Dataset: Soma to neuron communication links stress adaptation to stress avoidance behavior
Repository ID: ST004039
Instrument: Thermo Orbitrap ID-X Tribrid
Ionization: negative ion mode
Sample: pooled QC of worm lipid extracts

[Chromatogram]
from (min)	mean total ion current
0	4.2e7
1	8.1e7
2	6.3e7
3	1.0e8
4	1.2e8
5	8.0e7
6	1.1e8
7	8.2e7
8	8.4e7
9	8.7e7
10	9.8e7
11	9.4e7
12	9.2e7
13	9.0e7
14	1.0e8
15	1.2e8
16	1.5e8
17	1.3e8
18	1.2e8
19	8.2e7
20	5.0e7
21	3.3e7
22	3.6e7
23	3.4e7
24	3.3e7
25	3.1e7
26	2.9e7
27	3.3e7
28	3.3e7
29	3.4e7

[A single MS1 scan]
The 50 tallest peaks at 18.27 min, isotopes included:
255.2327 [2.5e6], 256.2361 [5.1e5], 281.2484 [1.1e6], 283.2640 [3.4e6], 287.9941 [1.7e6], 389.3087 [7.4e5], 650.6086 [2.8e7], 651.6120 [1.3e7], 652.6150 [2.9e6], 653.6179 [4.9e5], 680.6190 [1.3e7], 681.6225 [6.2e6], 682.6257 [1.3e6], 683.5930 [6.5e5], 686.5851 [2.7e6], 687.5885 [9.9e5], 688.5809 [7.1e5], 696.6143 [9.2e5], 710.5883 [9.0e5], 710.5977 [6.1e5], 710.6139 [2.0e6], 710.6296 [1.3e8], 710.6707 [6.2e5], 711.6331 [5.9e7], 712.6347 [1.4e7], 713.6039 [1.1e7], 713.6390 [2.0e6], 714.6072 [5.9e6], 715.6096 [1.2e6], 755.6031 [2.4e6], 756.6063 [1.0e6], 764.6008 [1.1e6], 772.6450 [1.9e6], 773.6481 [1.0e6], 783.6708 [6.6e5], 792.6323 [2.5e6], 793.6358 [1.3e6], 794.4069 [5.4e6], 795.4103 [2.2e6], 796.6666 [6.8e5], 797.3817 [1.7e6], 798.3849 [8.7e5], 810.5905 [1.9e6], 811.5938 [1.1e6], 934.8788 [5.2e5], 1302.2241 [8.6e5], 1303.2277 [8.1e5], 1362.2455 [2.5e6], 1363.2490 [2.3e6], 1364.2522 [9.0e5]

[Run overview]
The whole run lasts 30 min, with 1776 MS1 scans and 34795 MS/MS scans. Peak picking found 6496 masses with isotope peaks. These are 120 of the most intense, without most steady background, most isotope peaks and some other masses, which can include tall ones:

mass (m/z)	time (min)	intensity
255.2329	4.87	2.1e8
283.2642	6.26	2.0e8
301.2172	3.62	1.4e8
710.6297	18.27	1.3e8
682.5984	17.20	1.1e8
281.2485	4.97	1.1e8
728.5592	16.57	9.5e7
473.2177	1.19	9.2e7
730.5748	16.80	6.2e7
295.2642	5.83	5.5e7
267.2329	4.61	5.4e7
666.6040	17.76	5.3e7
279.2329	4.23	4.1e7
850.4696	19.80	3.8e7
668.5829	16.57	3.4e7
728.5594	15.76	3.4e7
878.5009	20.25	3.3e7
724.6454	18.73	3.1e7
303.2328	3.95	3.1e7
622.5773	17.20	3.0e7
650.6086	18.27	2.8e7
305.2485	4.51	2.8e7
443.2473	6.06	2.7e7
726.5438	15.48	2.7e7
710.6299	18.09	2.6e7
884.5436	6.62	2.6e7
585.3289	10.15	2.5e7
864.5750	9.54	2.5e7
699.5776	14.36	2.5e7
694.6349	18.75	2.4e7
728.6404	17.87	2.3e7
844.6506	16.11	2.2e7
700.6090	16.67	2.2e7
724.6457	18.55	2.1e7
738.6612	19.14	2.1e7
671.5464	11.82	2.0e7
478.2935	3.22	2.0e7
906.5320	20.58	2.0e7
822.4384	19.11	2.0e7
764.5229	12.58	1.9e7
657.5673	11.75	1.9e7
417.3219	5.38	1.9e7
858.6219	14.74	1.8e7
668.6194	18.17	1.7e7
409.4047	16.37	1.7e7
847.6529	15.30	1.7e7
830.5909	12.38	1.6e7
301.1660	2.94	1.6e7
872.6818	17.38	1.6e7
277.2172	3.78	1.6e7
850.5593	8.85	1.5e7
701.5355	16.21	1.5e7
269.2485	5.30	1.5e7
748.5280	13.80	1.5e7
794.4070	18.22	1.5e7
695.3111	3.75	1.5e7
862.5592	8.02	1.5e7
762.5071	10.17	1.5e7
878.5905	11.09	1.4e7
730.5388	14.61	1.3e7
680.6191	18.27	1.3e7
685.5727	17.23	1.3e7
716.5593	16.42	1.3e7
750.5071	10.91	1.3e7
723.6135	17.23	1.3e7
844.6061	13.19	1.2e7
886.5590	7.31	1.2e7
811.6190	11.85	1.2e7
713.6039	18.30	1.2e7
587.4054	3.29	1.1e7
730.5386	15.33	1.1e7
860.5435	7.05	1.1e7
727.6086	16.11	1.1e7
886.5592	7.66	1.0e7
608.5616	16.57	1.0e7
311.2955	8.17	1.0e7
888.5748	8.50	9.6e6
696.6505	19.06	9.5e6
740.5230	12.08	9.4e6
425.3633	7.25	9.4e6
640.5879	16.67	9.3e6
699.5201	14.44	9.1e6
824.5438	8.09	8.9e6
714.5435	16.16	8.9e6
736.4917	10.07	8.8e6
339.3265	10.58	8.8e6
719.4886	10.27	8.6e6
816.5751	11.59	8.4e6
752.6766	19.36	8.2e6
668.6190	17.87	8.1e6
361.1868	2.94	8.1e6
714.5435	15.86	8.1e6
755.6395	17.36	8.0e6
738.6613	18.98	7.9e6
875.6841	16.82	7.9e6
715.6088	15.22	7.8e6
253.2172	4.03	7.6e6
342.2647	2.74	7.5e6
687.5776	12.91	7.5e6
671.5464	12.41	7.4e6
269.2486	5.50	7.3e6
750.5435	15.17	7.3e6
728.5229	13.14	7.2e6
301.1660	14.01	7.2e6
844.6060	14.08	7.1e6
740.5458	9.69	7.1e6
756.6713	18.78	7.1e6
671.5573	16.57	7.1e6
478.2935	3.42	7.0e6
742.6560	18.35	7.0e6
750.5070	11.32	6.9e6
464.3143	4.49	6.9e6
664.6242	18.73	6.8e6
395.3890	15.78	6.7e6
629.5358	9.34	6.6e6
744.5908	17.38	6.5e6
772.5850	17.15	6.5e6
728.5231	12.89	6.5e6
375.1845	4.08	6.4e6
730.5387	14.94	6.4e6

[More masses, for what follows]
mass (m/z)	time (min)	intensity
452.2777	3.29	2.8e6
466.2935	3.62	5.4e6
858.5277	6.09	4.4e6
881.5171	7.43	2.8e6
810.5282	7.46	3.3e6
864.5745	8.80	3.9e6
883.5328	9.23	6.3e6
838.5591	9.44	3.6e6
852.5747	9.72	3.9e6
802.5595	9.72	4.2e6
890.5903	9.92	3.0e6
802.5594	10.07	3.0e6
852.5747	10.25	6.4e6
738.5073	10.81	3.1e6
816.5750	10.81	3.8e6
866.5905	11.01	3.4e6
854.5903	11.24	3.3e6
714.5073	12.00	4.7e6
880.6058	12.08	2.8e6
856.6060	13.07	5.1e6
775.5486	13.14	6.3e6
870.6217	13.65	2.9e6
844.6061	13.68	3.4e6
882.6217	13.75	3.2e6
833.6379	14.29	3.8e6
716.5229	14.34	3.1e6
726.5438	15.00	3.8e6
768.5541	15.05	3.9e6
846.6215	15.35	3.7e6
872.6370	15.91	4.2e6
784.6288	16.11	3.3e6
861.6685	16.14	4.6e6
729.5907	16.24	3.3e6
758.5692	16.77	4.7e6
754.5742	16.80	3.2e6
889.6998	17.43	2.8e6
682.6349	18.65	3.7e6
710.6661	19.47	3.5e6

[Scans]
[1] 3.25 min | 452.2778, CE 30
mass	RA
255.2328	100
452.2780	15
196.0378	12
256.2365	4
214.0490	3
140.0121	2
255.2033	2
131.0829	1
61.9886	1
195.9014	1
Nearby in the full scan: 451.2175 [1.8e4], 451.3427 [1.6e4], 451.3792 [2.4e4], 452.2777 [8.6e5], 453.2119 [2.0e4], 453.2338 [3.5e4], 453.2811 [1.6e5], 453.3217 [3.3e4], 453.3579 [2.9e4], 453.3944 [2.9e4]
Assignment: [M-H]- of LPE 16:0, C21H44NO7P (rule-based lipid annotation).
Assigned peaks: 452.2780: C21H43NO7P- precursor; 255.2328: C16H31O2- (C5H12NO5P lost); 196.0378: C5H11NO5P-

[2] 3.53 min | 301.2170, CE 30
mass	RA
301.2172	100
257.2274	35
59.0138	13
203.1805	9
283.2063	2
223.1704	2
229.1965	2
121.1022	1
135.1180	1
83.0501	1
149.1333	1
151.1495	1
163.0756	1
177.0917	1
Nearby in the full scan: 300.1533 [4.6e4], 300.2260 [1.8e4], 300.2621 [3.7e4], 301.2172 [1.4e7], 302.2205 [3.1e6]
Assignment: Level 3: C20H30O2 | [M-H]- | FA 20:5 or isomer. The chain is known only by its carbons and double bonds.
Assigned peaks: 301.2172: C20H29O2- precursor; 257.2274: C19H29- (CO2 lost); 203.1805: C15H23- (C5H6O2 lost); 135.1180: C10H15- (C10H14O2 lost); 83.0501: C5H7O-; 59.0138: C2H3O2-

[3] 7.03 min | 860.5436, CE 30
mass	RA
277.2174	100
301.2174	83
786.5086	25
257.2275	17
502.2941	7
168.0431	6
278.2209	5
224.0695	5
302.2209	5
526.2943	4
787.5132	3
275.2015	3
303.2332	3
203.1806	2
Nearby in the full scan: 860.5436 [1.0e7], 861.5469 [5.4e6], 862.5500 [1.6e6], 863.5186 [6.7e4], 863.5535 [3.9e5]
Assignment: Level 3: PC 18:3_20:5 | C46H76NO8P | [M+CH3COO]-. Chain lengths come from the fragments; sn-positions and double-bond positions are open.
Assigned peaks: 786.5086: C45H73NO8P- (C3H6O2 lost); 502.2941: C25H45NO7P-; 301.2174: C20H29O2-; 277.2174: C18H29O2-; 257.2275: C19H29-; 224.0695: C7H15NO5P-; 168.0431: C4H11NO4P-

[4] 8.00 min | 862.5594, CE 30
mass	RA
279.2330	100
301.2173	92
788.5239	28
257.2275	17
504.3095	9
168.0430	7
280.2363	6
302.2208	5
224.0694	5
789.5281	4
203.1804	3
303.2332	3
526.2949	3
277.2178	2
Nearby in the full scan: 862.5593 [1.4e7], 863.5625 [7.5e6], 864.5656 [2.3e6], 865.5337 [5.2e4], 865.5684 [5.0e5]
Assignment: Level 3: PC 18:2_20:5 | C46H78NO8P | [M+CH3COO]-. Chain lengths come from the fragments; sn-positions and double-bond positions are open.
Assigned peaks: 788.5239: C45H75NO8P- (C3H6O2 lost); 504.3095: C25H47NO7P-; 301.2173: C20H29O2-; 279.2330: C18H31O2-; 257.2275: C19H29-; 224.0694: C7H15NO5P-; 168.0430: C4H11NO4P-

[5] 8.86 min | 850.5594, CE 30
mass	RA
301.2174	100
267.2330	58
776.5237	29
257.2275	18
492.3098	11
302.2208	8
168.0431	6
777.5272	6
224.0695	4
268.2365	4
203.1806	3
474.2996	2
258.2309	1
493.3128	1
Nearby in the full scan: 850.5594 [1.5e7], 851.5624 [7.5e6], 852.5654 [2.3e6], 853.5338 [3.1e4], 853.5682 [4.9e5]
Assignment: The fragments point to phosphatidylcholine: PC 17:1_20:5, C45H78NO8P, [M+CH3COO]-. Chain lengths come from the fragments; sn-positions and double-bond positions are open.
Assigned peaks: 776.5237: C44H75NO8P- (C3H6O2 lost); 492.3098: C24H47NO7P-; 301.2174: C20H29O2-; 267.2330: C17H31O2-; 257.2275: C19H29-; 224.0695: C7H15NO5P-; 168.0431: C4H11NO4P-

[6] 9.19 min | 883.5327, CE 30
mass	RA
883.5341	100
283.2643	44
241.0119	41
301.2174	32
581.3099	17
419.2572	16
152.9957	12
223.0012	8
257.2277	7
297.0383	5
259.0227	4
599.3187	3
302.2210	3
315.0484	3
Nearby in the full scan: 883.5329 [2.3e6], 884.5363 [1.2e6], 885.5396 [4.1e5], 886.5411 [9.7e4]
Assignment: [M-H]- of PI 18:0_20:5, C47H81O13P (rule-based lipid annotation). Double-bond positions are not determined.
Assigned peaks: 883.5341: C47H80O13P- precursor; 599.3187: C27H52O12P-; 581.3099: C27H50O11P-; 419.2572: C21H40O6P-; 315.0484: C9H16O10P-; 301.2174: C20H29O2-; 297.0383: C9H14O9P-; 283.2643: C18H35O2-; 259.0227: C6H12O9P-; 257.2277: C19H29-; 241.0119: C6H10O8P-; 223.0012: C6H8O7P-; 152.9957: C3H6O5P-

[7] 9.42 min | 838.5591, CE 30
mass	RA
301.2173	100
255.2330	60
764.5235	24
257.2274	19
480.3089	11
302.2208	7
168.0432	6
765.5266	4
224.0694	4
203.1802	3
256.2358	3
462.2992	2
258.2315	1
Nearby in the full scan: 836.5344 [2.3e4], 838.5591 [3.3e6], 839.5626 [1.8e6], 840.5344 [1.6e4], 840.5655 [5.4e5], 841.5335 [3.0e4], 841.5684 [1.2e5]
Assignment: phosphatidylcholine; PC 16:0_20:5; C44H78NO8P; [M+CH3COO]-.
Assigned peaks: 764.5235: C43H75NO8P- (C3H6O2 lost); 480.3089: C23H47NO7P-; 301.2173: C20H29O2-; 257.2274: C19H29-; 255.2330: C16H31O2-; 168.0432: C4H11NO4P-

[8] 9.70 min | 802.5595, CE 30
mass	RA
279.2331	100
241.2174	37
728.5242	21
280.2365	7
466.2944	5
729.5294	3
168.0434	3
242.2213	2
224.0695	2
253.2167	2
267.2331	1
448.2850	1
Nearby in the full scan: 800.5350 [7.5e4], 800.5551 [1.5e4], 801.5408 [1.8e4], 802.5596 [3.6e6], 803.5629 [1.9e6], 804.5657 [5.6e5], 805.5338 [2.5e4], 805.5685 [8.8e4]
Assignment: phosphatidylcholine; PC 15:0_18:2; C41H78NO8P; [M+CH3COO]-. Double-bond positions are not determined.
Assigned peaks: 728.5242: C40H75NO8P- (C3H6O2 lost); 466.2944: C22H45NO7P-; 279.2331: C18H31O2-; 241.2174: C15H29O2-

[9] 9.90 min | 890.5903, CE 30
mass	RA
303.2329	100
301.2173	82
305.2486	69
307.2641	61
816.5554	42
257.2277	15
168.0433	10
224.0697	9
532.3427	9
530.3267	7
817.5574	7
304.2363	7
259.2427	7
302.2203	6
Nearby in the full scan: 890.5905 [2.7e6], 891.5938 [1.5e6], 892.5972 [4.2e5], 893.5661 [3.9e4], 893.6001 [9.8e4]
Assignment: Level 3: PC 40:7 | C48H82NO8P | [M+CH3COO]-.
Assigned peaks: 816.5554: C47H79NO8P- (C3H6O2 lost); 530.3267: C27H49NO7P-; 307.2641: C20H35O2-; 305.2486: C20H33O2-; 303.2329: C20H31O2-; 301.2173: C20H29O2-; 259.2427: C19H31-; 257.2277: C19H29-; 224.0697: C7H15NO5P-; 168.0433: C4H11NO4P-

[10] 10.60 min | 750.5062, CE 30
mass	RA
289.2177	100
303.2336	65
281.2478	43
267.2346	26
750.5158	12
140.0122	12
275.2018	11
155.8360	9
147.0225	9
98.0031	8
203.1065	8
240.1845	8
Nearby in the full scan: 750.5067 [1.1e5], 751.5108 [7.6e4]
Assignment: [M-H]- of PE 18:1_19:4, C42H74NO8P (rule-based lipid annotation). Chain lengths come from the fragments; sn-positions and double-bond positions are open.
Assigned peaks: 750.5158: C42H73NO8P- precursor; 303.2336: C20H31O2-; 289.2177: C19H29O2-; 281.2478: C18H33O2-; 275.2018: C18H27O2-; 147.0225: C5H8O3P-; 140.0122: C2H7NO4P-

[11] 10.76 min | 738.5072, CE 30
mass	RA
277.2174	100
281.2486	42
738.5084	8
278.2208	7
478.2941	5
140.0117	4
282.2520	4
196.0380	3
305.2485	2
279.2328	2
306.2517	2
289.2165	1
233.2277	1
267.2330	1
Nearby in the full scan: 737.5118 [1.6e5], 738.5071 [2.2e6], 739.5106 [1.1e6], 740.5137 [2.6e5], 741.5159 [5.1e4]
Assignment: Level 3: PE 18:1_18:3 | C41H74NO8P | [M-H]-. Double-bond positions are not determined.
Assigned peaks: 738.5084: C41H73NO8P- precursor; 478.2941: C23H45NO7P-; 281.2486: C18H33O2-; 277.2174: C18H29O2-; 140.0117: C2H7NO4P-

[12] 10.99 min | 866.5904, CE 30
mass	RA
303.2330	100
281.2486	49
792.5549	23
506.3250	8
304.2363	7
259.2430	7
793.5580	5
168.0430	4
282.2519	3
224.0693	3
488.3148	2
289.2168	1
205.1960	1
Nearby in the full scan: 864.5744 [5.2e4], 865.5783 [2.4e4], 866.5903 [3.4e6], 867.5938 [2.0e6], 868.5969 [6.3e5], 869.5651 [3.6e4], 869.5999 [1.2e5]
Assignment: Level 3: PC 18:1_20:4 | C46H82NO8P | [M+CH3COO]-. Double-bond positions are not determined.
Assigned peaks: 792.5549: C45H79NO8P- (C3H6O2 lost); 506.3250: C25H49NO7P-; 303.2330: C20H31O2-; 281.2486: C18H33O2-; 259.2430: C19H31-; 168.0430: C4H11NO4P-

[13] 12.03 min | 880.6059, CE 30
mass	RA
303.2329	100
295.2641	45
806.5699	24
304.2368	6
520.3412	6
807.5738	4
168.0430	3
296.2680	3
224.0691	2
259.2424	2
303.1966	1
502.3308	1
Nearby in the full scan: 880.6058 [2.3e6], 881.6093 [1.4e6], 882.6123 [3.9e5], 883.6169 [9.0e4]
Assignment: Lipid: PC 19:1_20:4 (C47H84NO8P, [M+CH3COO]-).
Assigned peaks: 806.5699: C46H81NO8P- (C3H6O2 lost); 520.3412: C26H51NO7P-; 303.2329: C20H31O2-; 295.2641: C19H35O2-

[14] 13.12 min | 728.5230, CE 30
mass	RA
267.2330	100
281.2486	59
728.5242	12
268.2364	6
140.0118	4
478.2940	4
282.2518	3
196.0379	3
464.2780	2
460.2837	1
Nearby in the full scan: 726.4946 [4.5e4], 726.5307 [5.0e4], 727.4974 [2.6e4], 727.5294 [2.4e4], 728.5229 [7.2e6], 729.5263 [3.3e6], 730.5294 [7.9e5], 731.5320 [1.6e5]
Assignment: PE 17:1_18:1, C40H76NO8P, [M-H]-; phosphatidylethanolamine by its class-specific fragments.
Assigned peaks: 728.5242: C40H75NO8P- precursor; 281.2486: C18H33O2-; 267.2330: C17H31O2-; 140.0118: C2H7NO4P-

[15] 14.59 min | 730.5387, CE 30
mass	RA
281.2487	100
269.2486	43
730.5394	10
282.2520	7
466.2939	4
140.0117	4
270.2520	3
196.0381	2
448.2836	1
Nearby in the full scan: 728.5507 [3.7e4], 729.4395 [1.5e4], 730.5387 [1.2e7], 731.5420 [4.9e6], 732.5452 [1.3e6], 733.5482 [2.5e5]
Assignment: Lipid: PE 17:0_18:1 (C40H78NO8P, [M-H]-). Double-bond positions are not determined.
Assigned peaks: 730.5394: C40H77NO8P- precursor; 466.2939: C22H45NO7P-; 281.2487: C18H33O2-; 269.2486: C17H33O2-

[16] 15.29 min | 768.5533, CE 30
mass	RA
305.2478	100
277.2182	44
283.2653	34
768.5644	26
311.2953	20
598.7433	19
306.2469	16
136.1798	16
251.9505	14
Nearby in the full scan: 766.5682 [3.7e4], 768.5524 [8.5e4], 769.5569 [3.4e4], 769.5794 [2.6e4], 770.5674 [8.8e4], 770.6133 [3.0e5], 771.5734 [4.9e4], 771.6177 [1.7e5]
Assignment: Lipid PE 38:3 (C43H80NO8P, [M-H]-); chains and positions are not fixed. (p = 0.96).
Assigned peaks: 311.2953: C20H39O2-; 305.2478: C20H33O2-; 283.2653: C18H35O2-; 277.2182: C18H29O2-

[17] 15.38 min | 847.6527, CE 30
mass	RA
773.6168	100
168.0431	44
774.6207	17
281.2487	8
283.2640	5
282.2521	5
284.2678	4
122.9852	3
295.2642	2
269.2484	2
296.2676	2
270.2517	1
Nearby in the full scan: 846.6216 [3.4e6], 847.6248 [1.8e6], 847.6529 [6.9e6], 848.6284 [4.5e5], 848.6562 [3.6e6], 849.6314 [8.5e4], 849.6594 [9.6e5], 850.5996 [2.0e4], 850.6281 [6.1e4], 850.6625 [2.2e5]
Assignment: Probably SM 39:1;O3, C44H89N2O7P, as [M+CH3COO]-. (p = 0.89).
Assigned peaks: 773.6168: C43H86N2O7P- (C3H6O2 lost); 283.2640: C18H35O2-; 281.2487: C18H33O2-; 168.0431: C4H11NO4P-

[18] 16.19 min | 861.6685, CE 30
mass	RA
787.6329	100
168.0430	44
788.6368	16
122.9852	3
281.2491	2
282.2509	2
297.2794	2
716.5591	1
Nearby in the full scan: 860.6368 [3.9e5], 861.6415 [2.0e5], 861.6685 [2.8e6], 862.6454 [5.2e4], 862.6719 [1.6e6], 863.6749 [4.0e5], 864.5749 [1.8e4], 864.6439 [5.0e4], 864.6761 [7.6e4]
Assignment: Lipid SM 40:1;O3 (C45H91N2O7P, [M+CH3COO]-); chains and positions are not fixed. (p = 0.96).
Assigned peaks: 787.6329: C44H88N2O7P- (C3H6O2 lost); 168.0430: C4H11NO4P-

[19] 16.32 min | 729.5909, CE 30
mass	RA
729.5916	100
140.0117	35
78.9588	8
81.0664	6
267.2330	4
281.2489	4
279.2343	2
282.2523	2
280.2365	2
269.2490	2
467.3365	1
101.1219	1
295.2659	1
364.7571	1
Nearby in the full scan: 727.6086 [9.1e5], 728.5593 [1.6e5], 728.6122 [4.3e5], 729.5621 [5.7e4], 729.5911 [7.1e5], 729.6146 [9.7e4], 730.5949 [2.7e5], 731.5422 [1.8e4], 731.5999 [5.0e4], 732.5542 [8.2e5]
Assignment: Lipid PE-Cer 39:1;O2 (C41H83N2O6P, [M-H]-); chains and positions are not fixed. (p = 0.95).
Assigned peaks: 729.5916: C41H82N2O6P- precursor; 281.2489: C18H33O2-; 269.2490: C17H33O2-; 267.2330: C17H31O2-; 140.0117: C2H7NO4P-; 78.9588: O3P-

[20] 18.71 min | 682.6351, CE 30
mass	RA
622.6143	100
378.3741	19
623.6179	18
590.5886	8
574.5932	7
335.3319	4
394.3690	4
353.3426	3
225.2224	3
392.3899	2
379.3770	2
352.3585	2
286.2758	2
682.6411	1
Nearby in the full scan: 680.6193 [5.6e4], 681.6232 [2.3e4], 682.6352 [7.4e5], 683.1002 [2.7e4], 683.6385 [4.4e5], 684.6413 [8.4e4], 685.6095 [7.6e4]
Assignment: Lipid Cer 40:0;O2 (C40H81NO3, [M+CH3COO]-); chains and positions are not fixed. (p = 0.96).
Assigned peaks: 682.6411: C42H84NO5- precursor; 622.6143: C40H80NO3- (C2H4O2 lost); 590.5886: C39H76NO2- (C3H8O3 lost); 574.5932: C39H76NO- (C3H8O4 lost); 378.3741: C25H48NO-; 335.3319: C23H43O-

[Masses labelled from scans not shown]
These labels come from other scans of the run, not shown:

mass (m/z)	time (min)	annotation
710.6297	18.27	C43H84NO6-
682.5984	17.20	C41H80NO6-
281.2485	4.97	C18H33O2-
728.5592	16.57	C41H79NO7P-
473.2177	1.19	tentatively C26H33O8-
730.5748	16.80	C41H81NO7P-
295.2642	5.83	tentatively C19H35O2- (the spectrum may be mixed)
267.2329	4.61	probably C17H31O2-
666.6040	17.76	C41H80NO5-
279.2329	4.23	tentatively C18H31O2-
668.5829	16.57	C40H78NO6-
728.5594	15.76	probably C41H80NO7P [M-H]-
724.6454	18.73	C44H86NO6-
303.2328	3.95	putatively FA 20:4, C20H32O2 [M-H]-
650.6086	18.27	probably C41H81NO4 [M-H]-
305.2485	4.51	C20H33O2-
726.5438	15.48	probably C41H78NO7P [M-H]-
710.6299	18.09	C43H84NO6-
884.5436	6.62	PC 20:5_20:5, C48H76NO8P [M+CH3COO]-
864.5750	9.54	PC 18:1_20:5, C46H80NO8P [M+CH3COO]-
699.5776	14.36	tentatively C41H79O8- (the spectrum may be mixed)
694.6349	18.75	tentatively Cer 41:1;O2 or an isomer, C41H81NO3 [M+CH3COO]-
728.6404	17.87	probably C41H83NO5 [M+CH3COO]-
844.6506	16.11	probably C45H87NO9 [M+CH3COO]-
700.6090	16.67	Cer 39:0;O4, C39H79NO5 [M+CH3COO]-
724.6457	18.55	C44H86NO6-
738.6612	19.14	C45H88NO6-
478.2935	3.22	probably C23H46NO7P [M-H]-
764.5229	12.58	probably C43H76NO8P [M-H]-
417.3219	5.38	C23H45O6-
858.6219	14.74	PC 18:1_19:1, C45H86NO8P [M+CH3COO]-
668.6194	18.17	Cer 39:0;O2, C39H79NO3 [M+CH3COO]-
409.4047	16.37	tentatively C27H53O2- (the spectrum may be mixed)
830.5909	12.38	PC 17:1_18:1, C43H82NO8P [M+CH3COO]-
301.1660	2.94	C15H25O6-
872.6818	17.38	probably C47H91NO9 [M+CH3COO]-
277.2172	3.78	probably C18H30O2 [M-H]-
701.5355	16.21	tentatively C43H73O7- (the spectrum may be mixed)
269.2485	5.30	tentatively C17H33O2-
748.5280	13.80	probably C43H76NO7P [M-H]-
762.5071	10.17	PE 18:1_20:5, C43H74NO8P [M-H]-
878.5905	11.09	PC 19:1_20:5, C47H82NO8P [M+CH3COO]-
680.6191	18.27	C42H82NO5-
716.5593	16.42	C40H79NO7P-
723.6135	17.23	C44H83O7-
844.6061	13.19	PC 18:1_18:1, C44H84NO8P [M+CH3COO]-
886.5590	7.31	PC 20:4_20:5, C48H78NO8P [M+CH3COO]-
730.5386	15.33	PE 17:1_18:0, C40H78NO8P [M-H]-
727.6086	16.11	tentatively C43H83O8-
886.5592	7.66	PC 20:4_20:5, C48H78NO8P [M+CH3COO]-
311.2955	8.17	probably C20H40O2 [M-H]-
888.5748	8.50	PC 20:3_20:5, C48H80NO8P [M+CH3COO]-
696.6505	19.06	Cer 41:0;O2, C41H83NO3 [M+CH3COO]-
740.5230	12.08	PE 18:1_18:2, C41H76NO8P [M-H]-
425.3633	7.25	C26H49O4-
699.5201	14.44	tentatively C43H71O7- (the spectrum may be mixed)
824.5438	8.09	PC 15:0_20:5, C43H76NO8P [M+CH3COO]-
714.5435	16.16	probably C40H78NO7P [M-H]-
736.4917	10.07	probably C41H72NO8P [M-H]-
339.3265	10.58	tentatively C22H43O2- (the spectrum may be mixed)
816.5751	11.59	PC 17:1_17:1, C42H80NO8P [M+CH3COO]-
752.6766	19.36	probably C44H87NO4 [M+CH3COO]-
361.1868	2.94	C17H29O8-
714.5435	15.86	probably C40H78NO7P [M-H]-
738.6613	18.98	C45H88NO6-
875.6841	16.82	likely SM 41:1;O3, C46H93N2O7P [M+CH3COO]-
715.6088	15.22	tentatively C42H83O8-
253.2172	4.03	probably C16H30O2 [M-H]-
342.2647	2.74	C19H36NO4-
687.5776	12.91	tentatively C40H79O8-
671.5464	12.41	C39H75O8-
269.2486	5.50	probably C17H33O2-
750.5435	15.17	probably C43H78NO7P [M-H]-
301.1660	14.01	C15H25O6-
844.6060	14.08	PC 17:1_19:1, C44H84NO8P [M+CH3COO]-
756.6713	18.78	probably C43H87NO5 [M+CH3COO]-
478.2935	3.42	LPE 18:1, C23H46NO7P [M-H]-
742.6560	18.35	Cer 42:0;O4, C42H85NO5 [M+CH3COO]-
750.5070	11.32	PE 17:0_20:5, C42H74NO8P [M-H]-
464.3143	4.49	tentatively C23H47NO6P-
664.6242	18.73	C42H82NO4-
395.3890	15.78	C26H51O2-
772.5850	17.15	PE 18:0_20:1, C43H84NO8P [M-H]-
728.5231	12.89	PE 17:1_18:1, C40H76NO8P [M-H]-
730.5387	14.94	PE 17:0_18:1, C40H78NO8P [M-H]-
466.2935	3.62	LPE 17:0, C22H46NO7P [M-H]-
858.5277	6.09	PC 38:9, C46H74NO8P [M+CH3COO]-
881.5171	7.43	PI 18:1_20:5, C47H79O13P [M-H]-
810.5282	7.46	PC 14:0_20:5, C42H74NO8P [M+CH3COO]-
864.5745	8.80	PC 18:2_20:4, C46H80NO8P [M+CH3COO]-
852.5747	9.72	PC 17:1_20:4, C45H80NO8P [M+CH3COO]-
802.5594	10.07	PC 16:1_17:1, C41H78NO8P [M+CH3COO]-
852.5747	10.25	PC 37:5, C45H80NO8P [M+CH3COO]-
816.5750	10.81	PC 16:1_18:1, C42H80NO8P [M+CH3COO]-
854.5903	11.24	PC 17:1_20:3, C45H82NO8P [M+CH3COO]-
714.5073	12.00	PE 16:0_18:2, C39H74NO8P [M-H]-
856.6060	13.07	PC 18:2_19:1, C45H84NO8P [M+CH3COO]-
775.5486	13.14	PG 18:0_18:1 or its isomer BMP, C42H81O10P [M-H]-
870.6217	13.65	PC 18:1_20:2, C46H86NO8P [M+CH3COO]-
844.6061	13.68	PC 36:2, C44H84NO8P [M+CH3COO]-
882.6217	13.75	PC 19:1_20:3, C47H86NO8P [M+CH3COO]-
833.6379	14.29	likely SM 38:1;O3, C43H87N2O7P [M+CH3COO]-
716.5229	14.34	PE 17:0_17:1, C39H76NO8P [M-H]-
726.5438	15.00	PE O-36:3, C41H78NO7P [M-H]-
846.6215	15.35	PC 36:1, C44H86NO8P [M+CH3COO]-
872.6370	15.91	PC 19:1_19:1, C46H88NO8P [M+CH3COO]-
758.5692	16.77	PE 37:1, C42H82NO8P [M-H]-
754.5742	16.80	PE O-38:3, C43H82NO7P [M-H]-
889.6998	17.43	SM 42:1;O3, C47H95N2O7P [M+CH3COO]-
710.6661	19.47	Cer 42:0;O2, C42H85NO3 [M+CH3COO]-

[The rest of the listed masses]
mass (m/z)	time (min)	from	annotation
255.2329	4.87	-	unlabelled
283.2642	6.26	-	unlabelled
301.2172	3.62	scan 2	tentatively FA 20:5 or an isomer, C20H30O2 [M-H]-
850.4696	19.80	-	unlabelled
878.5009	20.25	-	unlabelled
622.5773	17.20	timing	probably [M-H]- of the molecule that gives 682.5984 (C39H77NO4)
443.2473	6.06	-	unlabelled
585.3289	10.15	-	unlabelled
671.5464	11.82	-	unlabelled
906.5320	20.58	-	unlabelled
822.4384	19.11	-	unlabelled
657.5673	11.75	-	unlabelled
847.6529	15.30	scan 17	likely SM 39:1;O3, C44H89N2O7P [M+CH3COO]-
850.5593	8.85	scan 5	PC 17:1_20:5, C45H78NO8P [M+CH3COO]-
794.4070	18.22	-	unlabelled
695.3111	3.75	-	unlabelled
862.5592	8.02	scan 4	PC 18:2_20:5, C46H78NO8P [M+CH3COO]-
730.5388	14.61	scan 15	PE 17:0_18:1, C40H78NO8P [M-H]-
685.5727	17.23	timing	probably [M+NO3]- of the molecule that gives 682.5984 (C39H77NO4)
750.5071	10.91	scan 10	PE 18:1_19:4, C42H74NO8P [M-H]-
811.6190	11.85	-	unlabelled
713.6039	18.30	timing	probably [M+NO3]- of the molecule that gives 650.6086 (C41H81NO4)
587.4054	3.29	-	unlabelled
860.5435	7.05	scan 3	PC 18:3_20:5, C46H76NO8P [M+CH3COO]-
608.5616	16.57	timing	probably [M-H]- of the molecule that gives 668.5829 (C38H75NO4)
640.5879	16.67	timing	probably [M-H]- of the molecule that gives 700.6090 (Cer 39:0;O4)
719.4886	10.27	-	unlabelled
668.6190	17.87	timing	probably [M-H]- of the molecule that gives 728.6404 (C41H83NO5)
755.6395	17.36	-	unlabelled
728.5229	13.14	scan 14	PE 17:1_18:1, C40H76NO8P [M-H]-
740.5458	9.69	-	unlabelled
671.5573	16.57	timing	probably [M+NO3]- of the molecule that gives 668.5829 (C38H75NO4)
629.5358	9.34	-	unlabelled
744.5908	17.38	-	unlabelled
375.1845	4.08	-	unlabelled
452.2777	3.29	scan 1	LPE 16:0, C21H44NO7P [M-H]-
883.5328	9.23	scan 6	PI 18:0_20:5, C47H81O13P [M-H]-
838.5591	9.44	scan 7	PC 16:0_20:5, C44H78NO8P [M+CH3COO]-
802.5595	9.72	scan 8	PC 15:0_18:2, C41H78NO8P [M+CH3COO]-
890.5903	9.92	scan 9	PC 40:7, C48H82NO8P [M+CH3COO]-
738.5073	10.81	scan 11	PE 18:1_18:3, C41H74NO8P [M-H]-
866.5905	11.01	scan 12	PC 18:1_20:4, C46H82NO8P [M+CH3COO]-
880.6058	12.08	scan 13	PC 19:1_20:4, C47H84NO8P [M+CH3COO]-
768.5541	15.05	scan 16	PE 38:3, C43H80NO8P [M-H]-
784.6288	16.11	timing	probably [M-H]- of the molecule that gives 844.6506 (C45H87NO9)
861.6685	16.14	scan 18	SM 40:1;O3, C45H91N2O7P [M+CH3COO]-
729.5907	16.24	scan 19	PE-Cer 39:1;O2, C41H83N2O6P [M-H]-
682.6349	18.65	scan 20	Cer 40:0;O2, C40H81NO3 [M+CH3COO]-

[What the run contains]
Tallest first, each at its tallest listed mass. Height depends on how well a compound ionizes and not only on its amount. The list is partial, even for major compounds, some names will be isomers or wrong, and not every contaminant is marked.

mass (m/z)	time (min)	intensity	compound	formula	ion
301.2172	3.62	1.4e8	tentatively FA 20:5 or an isomer	C20H30O2	[M-H]-
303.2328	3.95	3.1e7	putatively FA 20:4	C20H32O2	[M-H]-
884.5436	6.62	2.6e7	PC 20:5_20:5	C48H76NO8P	[M+CH3COO]-
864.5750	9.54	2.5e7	PC 18:1_20:5	C46H80NO8P	[M+CH3COO]-
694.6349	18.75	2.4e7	tentatively Cer 41:1;O2 or an isomer	C41H81NO3	[M+CH3COO]-
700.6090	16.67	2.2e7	Cer 39:0;O4	C39H79NO5	[M+CH3COO]-
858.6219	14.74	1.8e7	PC 18:1_19:1	C45H86NO8P	[M+CH3COO]-
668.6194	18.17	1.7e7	Cer 39:0;O2	C39H79NO3	[M+CH3COO]-
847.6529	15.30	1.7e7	likely SM 39:1;O3	C44H89N2O7P	[M+CH3COO]-
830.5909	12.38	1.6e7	PC 17:1_18:1	C43H82NO8P	[M+CH3COO]-
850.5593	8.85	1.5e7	PC 17:1_20:5	C45H78NO8P	[M+CH3COO]-
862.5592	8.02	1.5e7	PC 18:2_20:5	C46H78NO8P	[M+CH3COO]-
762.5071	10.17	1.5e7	PE 18:1_20:5	C43H74NO8P	[M-H]-
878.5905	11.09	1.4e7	PC 19:1_20:5	C47H82NO8P	[M+CH3COO]-
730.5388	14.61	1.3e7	PE 17:0_18:1	C40H78NO8P	[M-H]-
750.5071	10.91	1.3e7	PE 18:1_19:4	C42H74NO8P	[M-H]-
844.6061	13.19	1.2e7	PC 18:1_18:1	C44H84NO8P	[M+CH3COO]-
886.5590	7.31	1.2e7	PC 20:4_20:5	C48H78NO8P	[M+CH3COO]-
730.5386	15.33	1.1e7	PE 17:1_18:0	C40H78NO8P	[M-H]-
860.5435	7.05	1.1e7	PC 18:3_20:5	C46H76NO8P	[M+CH3COO]-
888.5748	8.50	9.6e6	PC 20:3_20:5	C48H80NO8P	[M+CH3COO]-
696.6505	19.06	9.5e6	Cer 41:0;O2	C41H83NO3	[M+CH3COO]-
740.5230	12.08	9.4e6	PE 18:1_18:2	C41H76NO8P	[M-H]-
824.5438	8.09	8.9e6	PC 15:0_20:5	C43H76NO8P	[M+CH3COO]-
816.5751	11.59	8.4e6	PC 17:1_17:1	C42H80NO8P	[M+CH3COO]-
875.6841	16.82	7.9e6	likely SM 41:1;O3	C46H93N2O7P	[M+CH3COO]-
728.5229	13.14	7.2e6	PE 17:1_18:1	C40H76NO8P	[M-H]-
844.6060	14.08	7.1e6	PC 17:1_19:1	C44H84NO8P	[M+CH3COO]-
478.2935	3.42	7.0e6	LPE 18:1	C23H46NO7P	[M-H]-
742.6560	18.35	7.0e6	Cer 42:0;O4	C42H85NO5	[M+CH3COO]-
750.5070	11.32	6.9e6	PE 17:0_20:5	C42H74NO8P	[M-H]-
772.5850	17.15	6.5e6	PE 18:0_20:1	C43H84NO8P	[M-H]-
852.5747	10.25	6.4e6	PC 37:5	C45H80NO8P	[M+CH3COO]-
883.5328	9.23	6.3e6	PI 18:0_20:5	C47H81O13P	[M-H]-
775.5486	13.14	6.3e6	PG 18:0_18:1 or its isomer BMP	C42H81O10P	[M-H]-
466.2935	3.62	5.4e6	LPE 17:0	C22H46NO7P	[M-H]-
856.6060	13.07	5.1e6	PC 18:2_19:1	C45H84NO8P	[M+CH3COO]-
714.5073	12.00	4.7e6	PE 16:0_18:2	C39H74NO8P	[M-H]-
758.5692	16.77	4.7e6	PE 37:1	C42H82NO8P	[M-H]-
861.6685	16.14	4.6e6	SM 40:1;O3	C45H91N2O7P	[M+CH3COO]-
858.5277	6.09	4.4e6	PC 38:9	C46H74NO8P	[M+CH3COO]-
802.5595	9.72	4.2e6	PC 15:0_18:2	C41H78NO8P	[M+CH3COO]-
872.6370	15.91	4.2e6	PC 19:1_19:1	C46H88NO8P	[M+CH3COO]-
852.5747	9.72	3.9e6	PC 17:1_20:4	C45H80NO8P	[M+CH3COO]-
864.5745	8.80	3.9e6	PC 18:2_20:4	C46H80NO8P	[M+CH3COO]-
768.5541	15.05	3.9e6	PE 38:3	C43H80NO8P	[M-H]-
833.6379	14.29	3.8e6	likely SM 38:1;O3	C43H87N2O7P	[M+CH3COO]-
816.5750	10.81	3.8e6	PC 16:1_18:1	C42H80NO8P	[M+CH3COO]-
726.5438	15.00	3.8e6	PE O-36:3	C41H78NO7P	[M-H]-
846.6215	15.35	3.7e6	PC 36:1	C44H86NO8P	[M+CH3COO]-
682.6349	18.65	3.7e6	Cer 40:0;O2	C40H81NO3	[M+CH3COO]-
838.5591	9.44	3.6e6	PC 16:0_20:5	C44H78NO8P	[M+CH3COO]-
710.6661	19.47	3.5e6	Cer 42:0;O2	C42H85NO3	[M+CH3COO]-
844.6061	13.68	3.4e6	PC 36:2	C44H84NO8P	[M+CH3COO]-
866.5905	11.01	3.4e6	PC 18:1_20:4	C46H82NO8P	[M+CH3COO]-
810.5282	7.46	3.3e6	PC 14:0_20:5	C42H74NO8P	[M+CH3COO]-
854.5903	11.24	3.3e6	PC 17:1_20:3	C45H82NO8P	[M+CH3COO]-
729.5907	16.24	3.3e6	PE-Cer 39:1;O2	C41H83N2O6P	[M-H]-
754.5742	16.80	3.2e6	PE O-38:3	C43H82NO7P	[M-H]-
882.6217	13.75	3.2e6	PC 19:1_20:3	C47H86NO8P	[M+CH3COO]-
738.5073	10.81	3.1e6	PE 18:1_18:3	C41H74NO8P	[M-H]-
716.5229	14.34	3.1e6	PE 17:0_17:1	C39H76NO8P	[M-H]-
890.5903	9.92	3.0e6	PC 40:7	C48H82NO8P	[M+CH3COO]-
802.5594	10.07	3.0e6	PC 16:1_17:1	C41H78NO8P	[M+CH3COO]-
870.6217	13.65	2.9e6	PC 18:1_20:2	C46H86NO8P	[M+CH3COO]-
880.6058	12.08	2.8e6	PC 19:1_20:4	C47H84NO8P	[M+CH3COO]-
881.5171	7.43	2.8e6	PI 18:1_20:5	C47H79O13P	[M-H]-
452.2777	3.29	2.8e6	LPE 16:0	C21H44NO7P	[M-H]-
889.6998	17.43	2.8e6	SM 42:1;O3	C47H95N2O7P	[M+CH3COO]-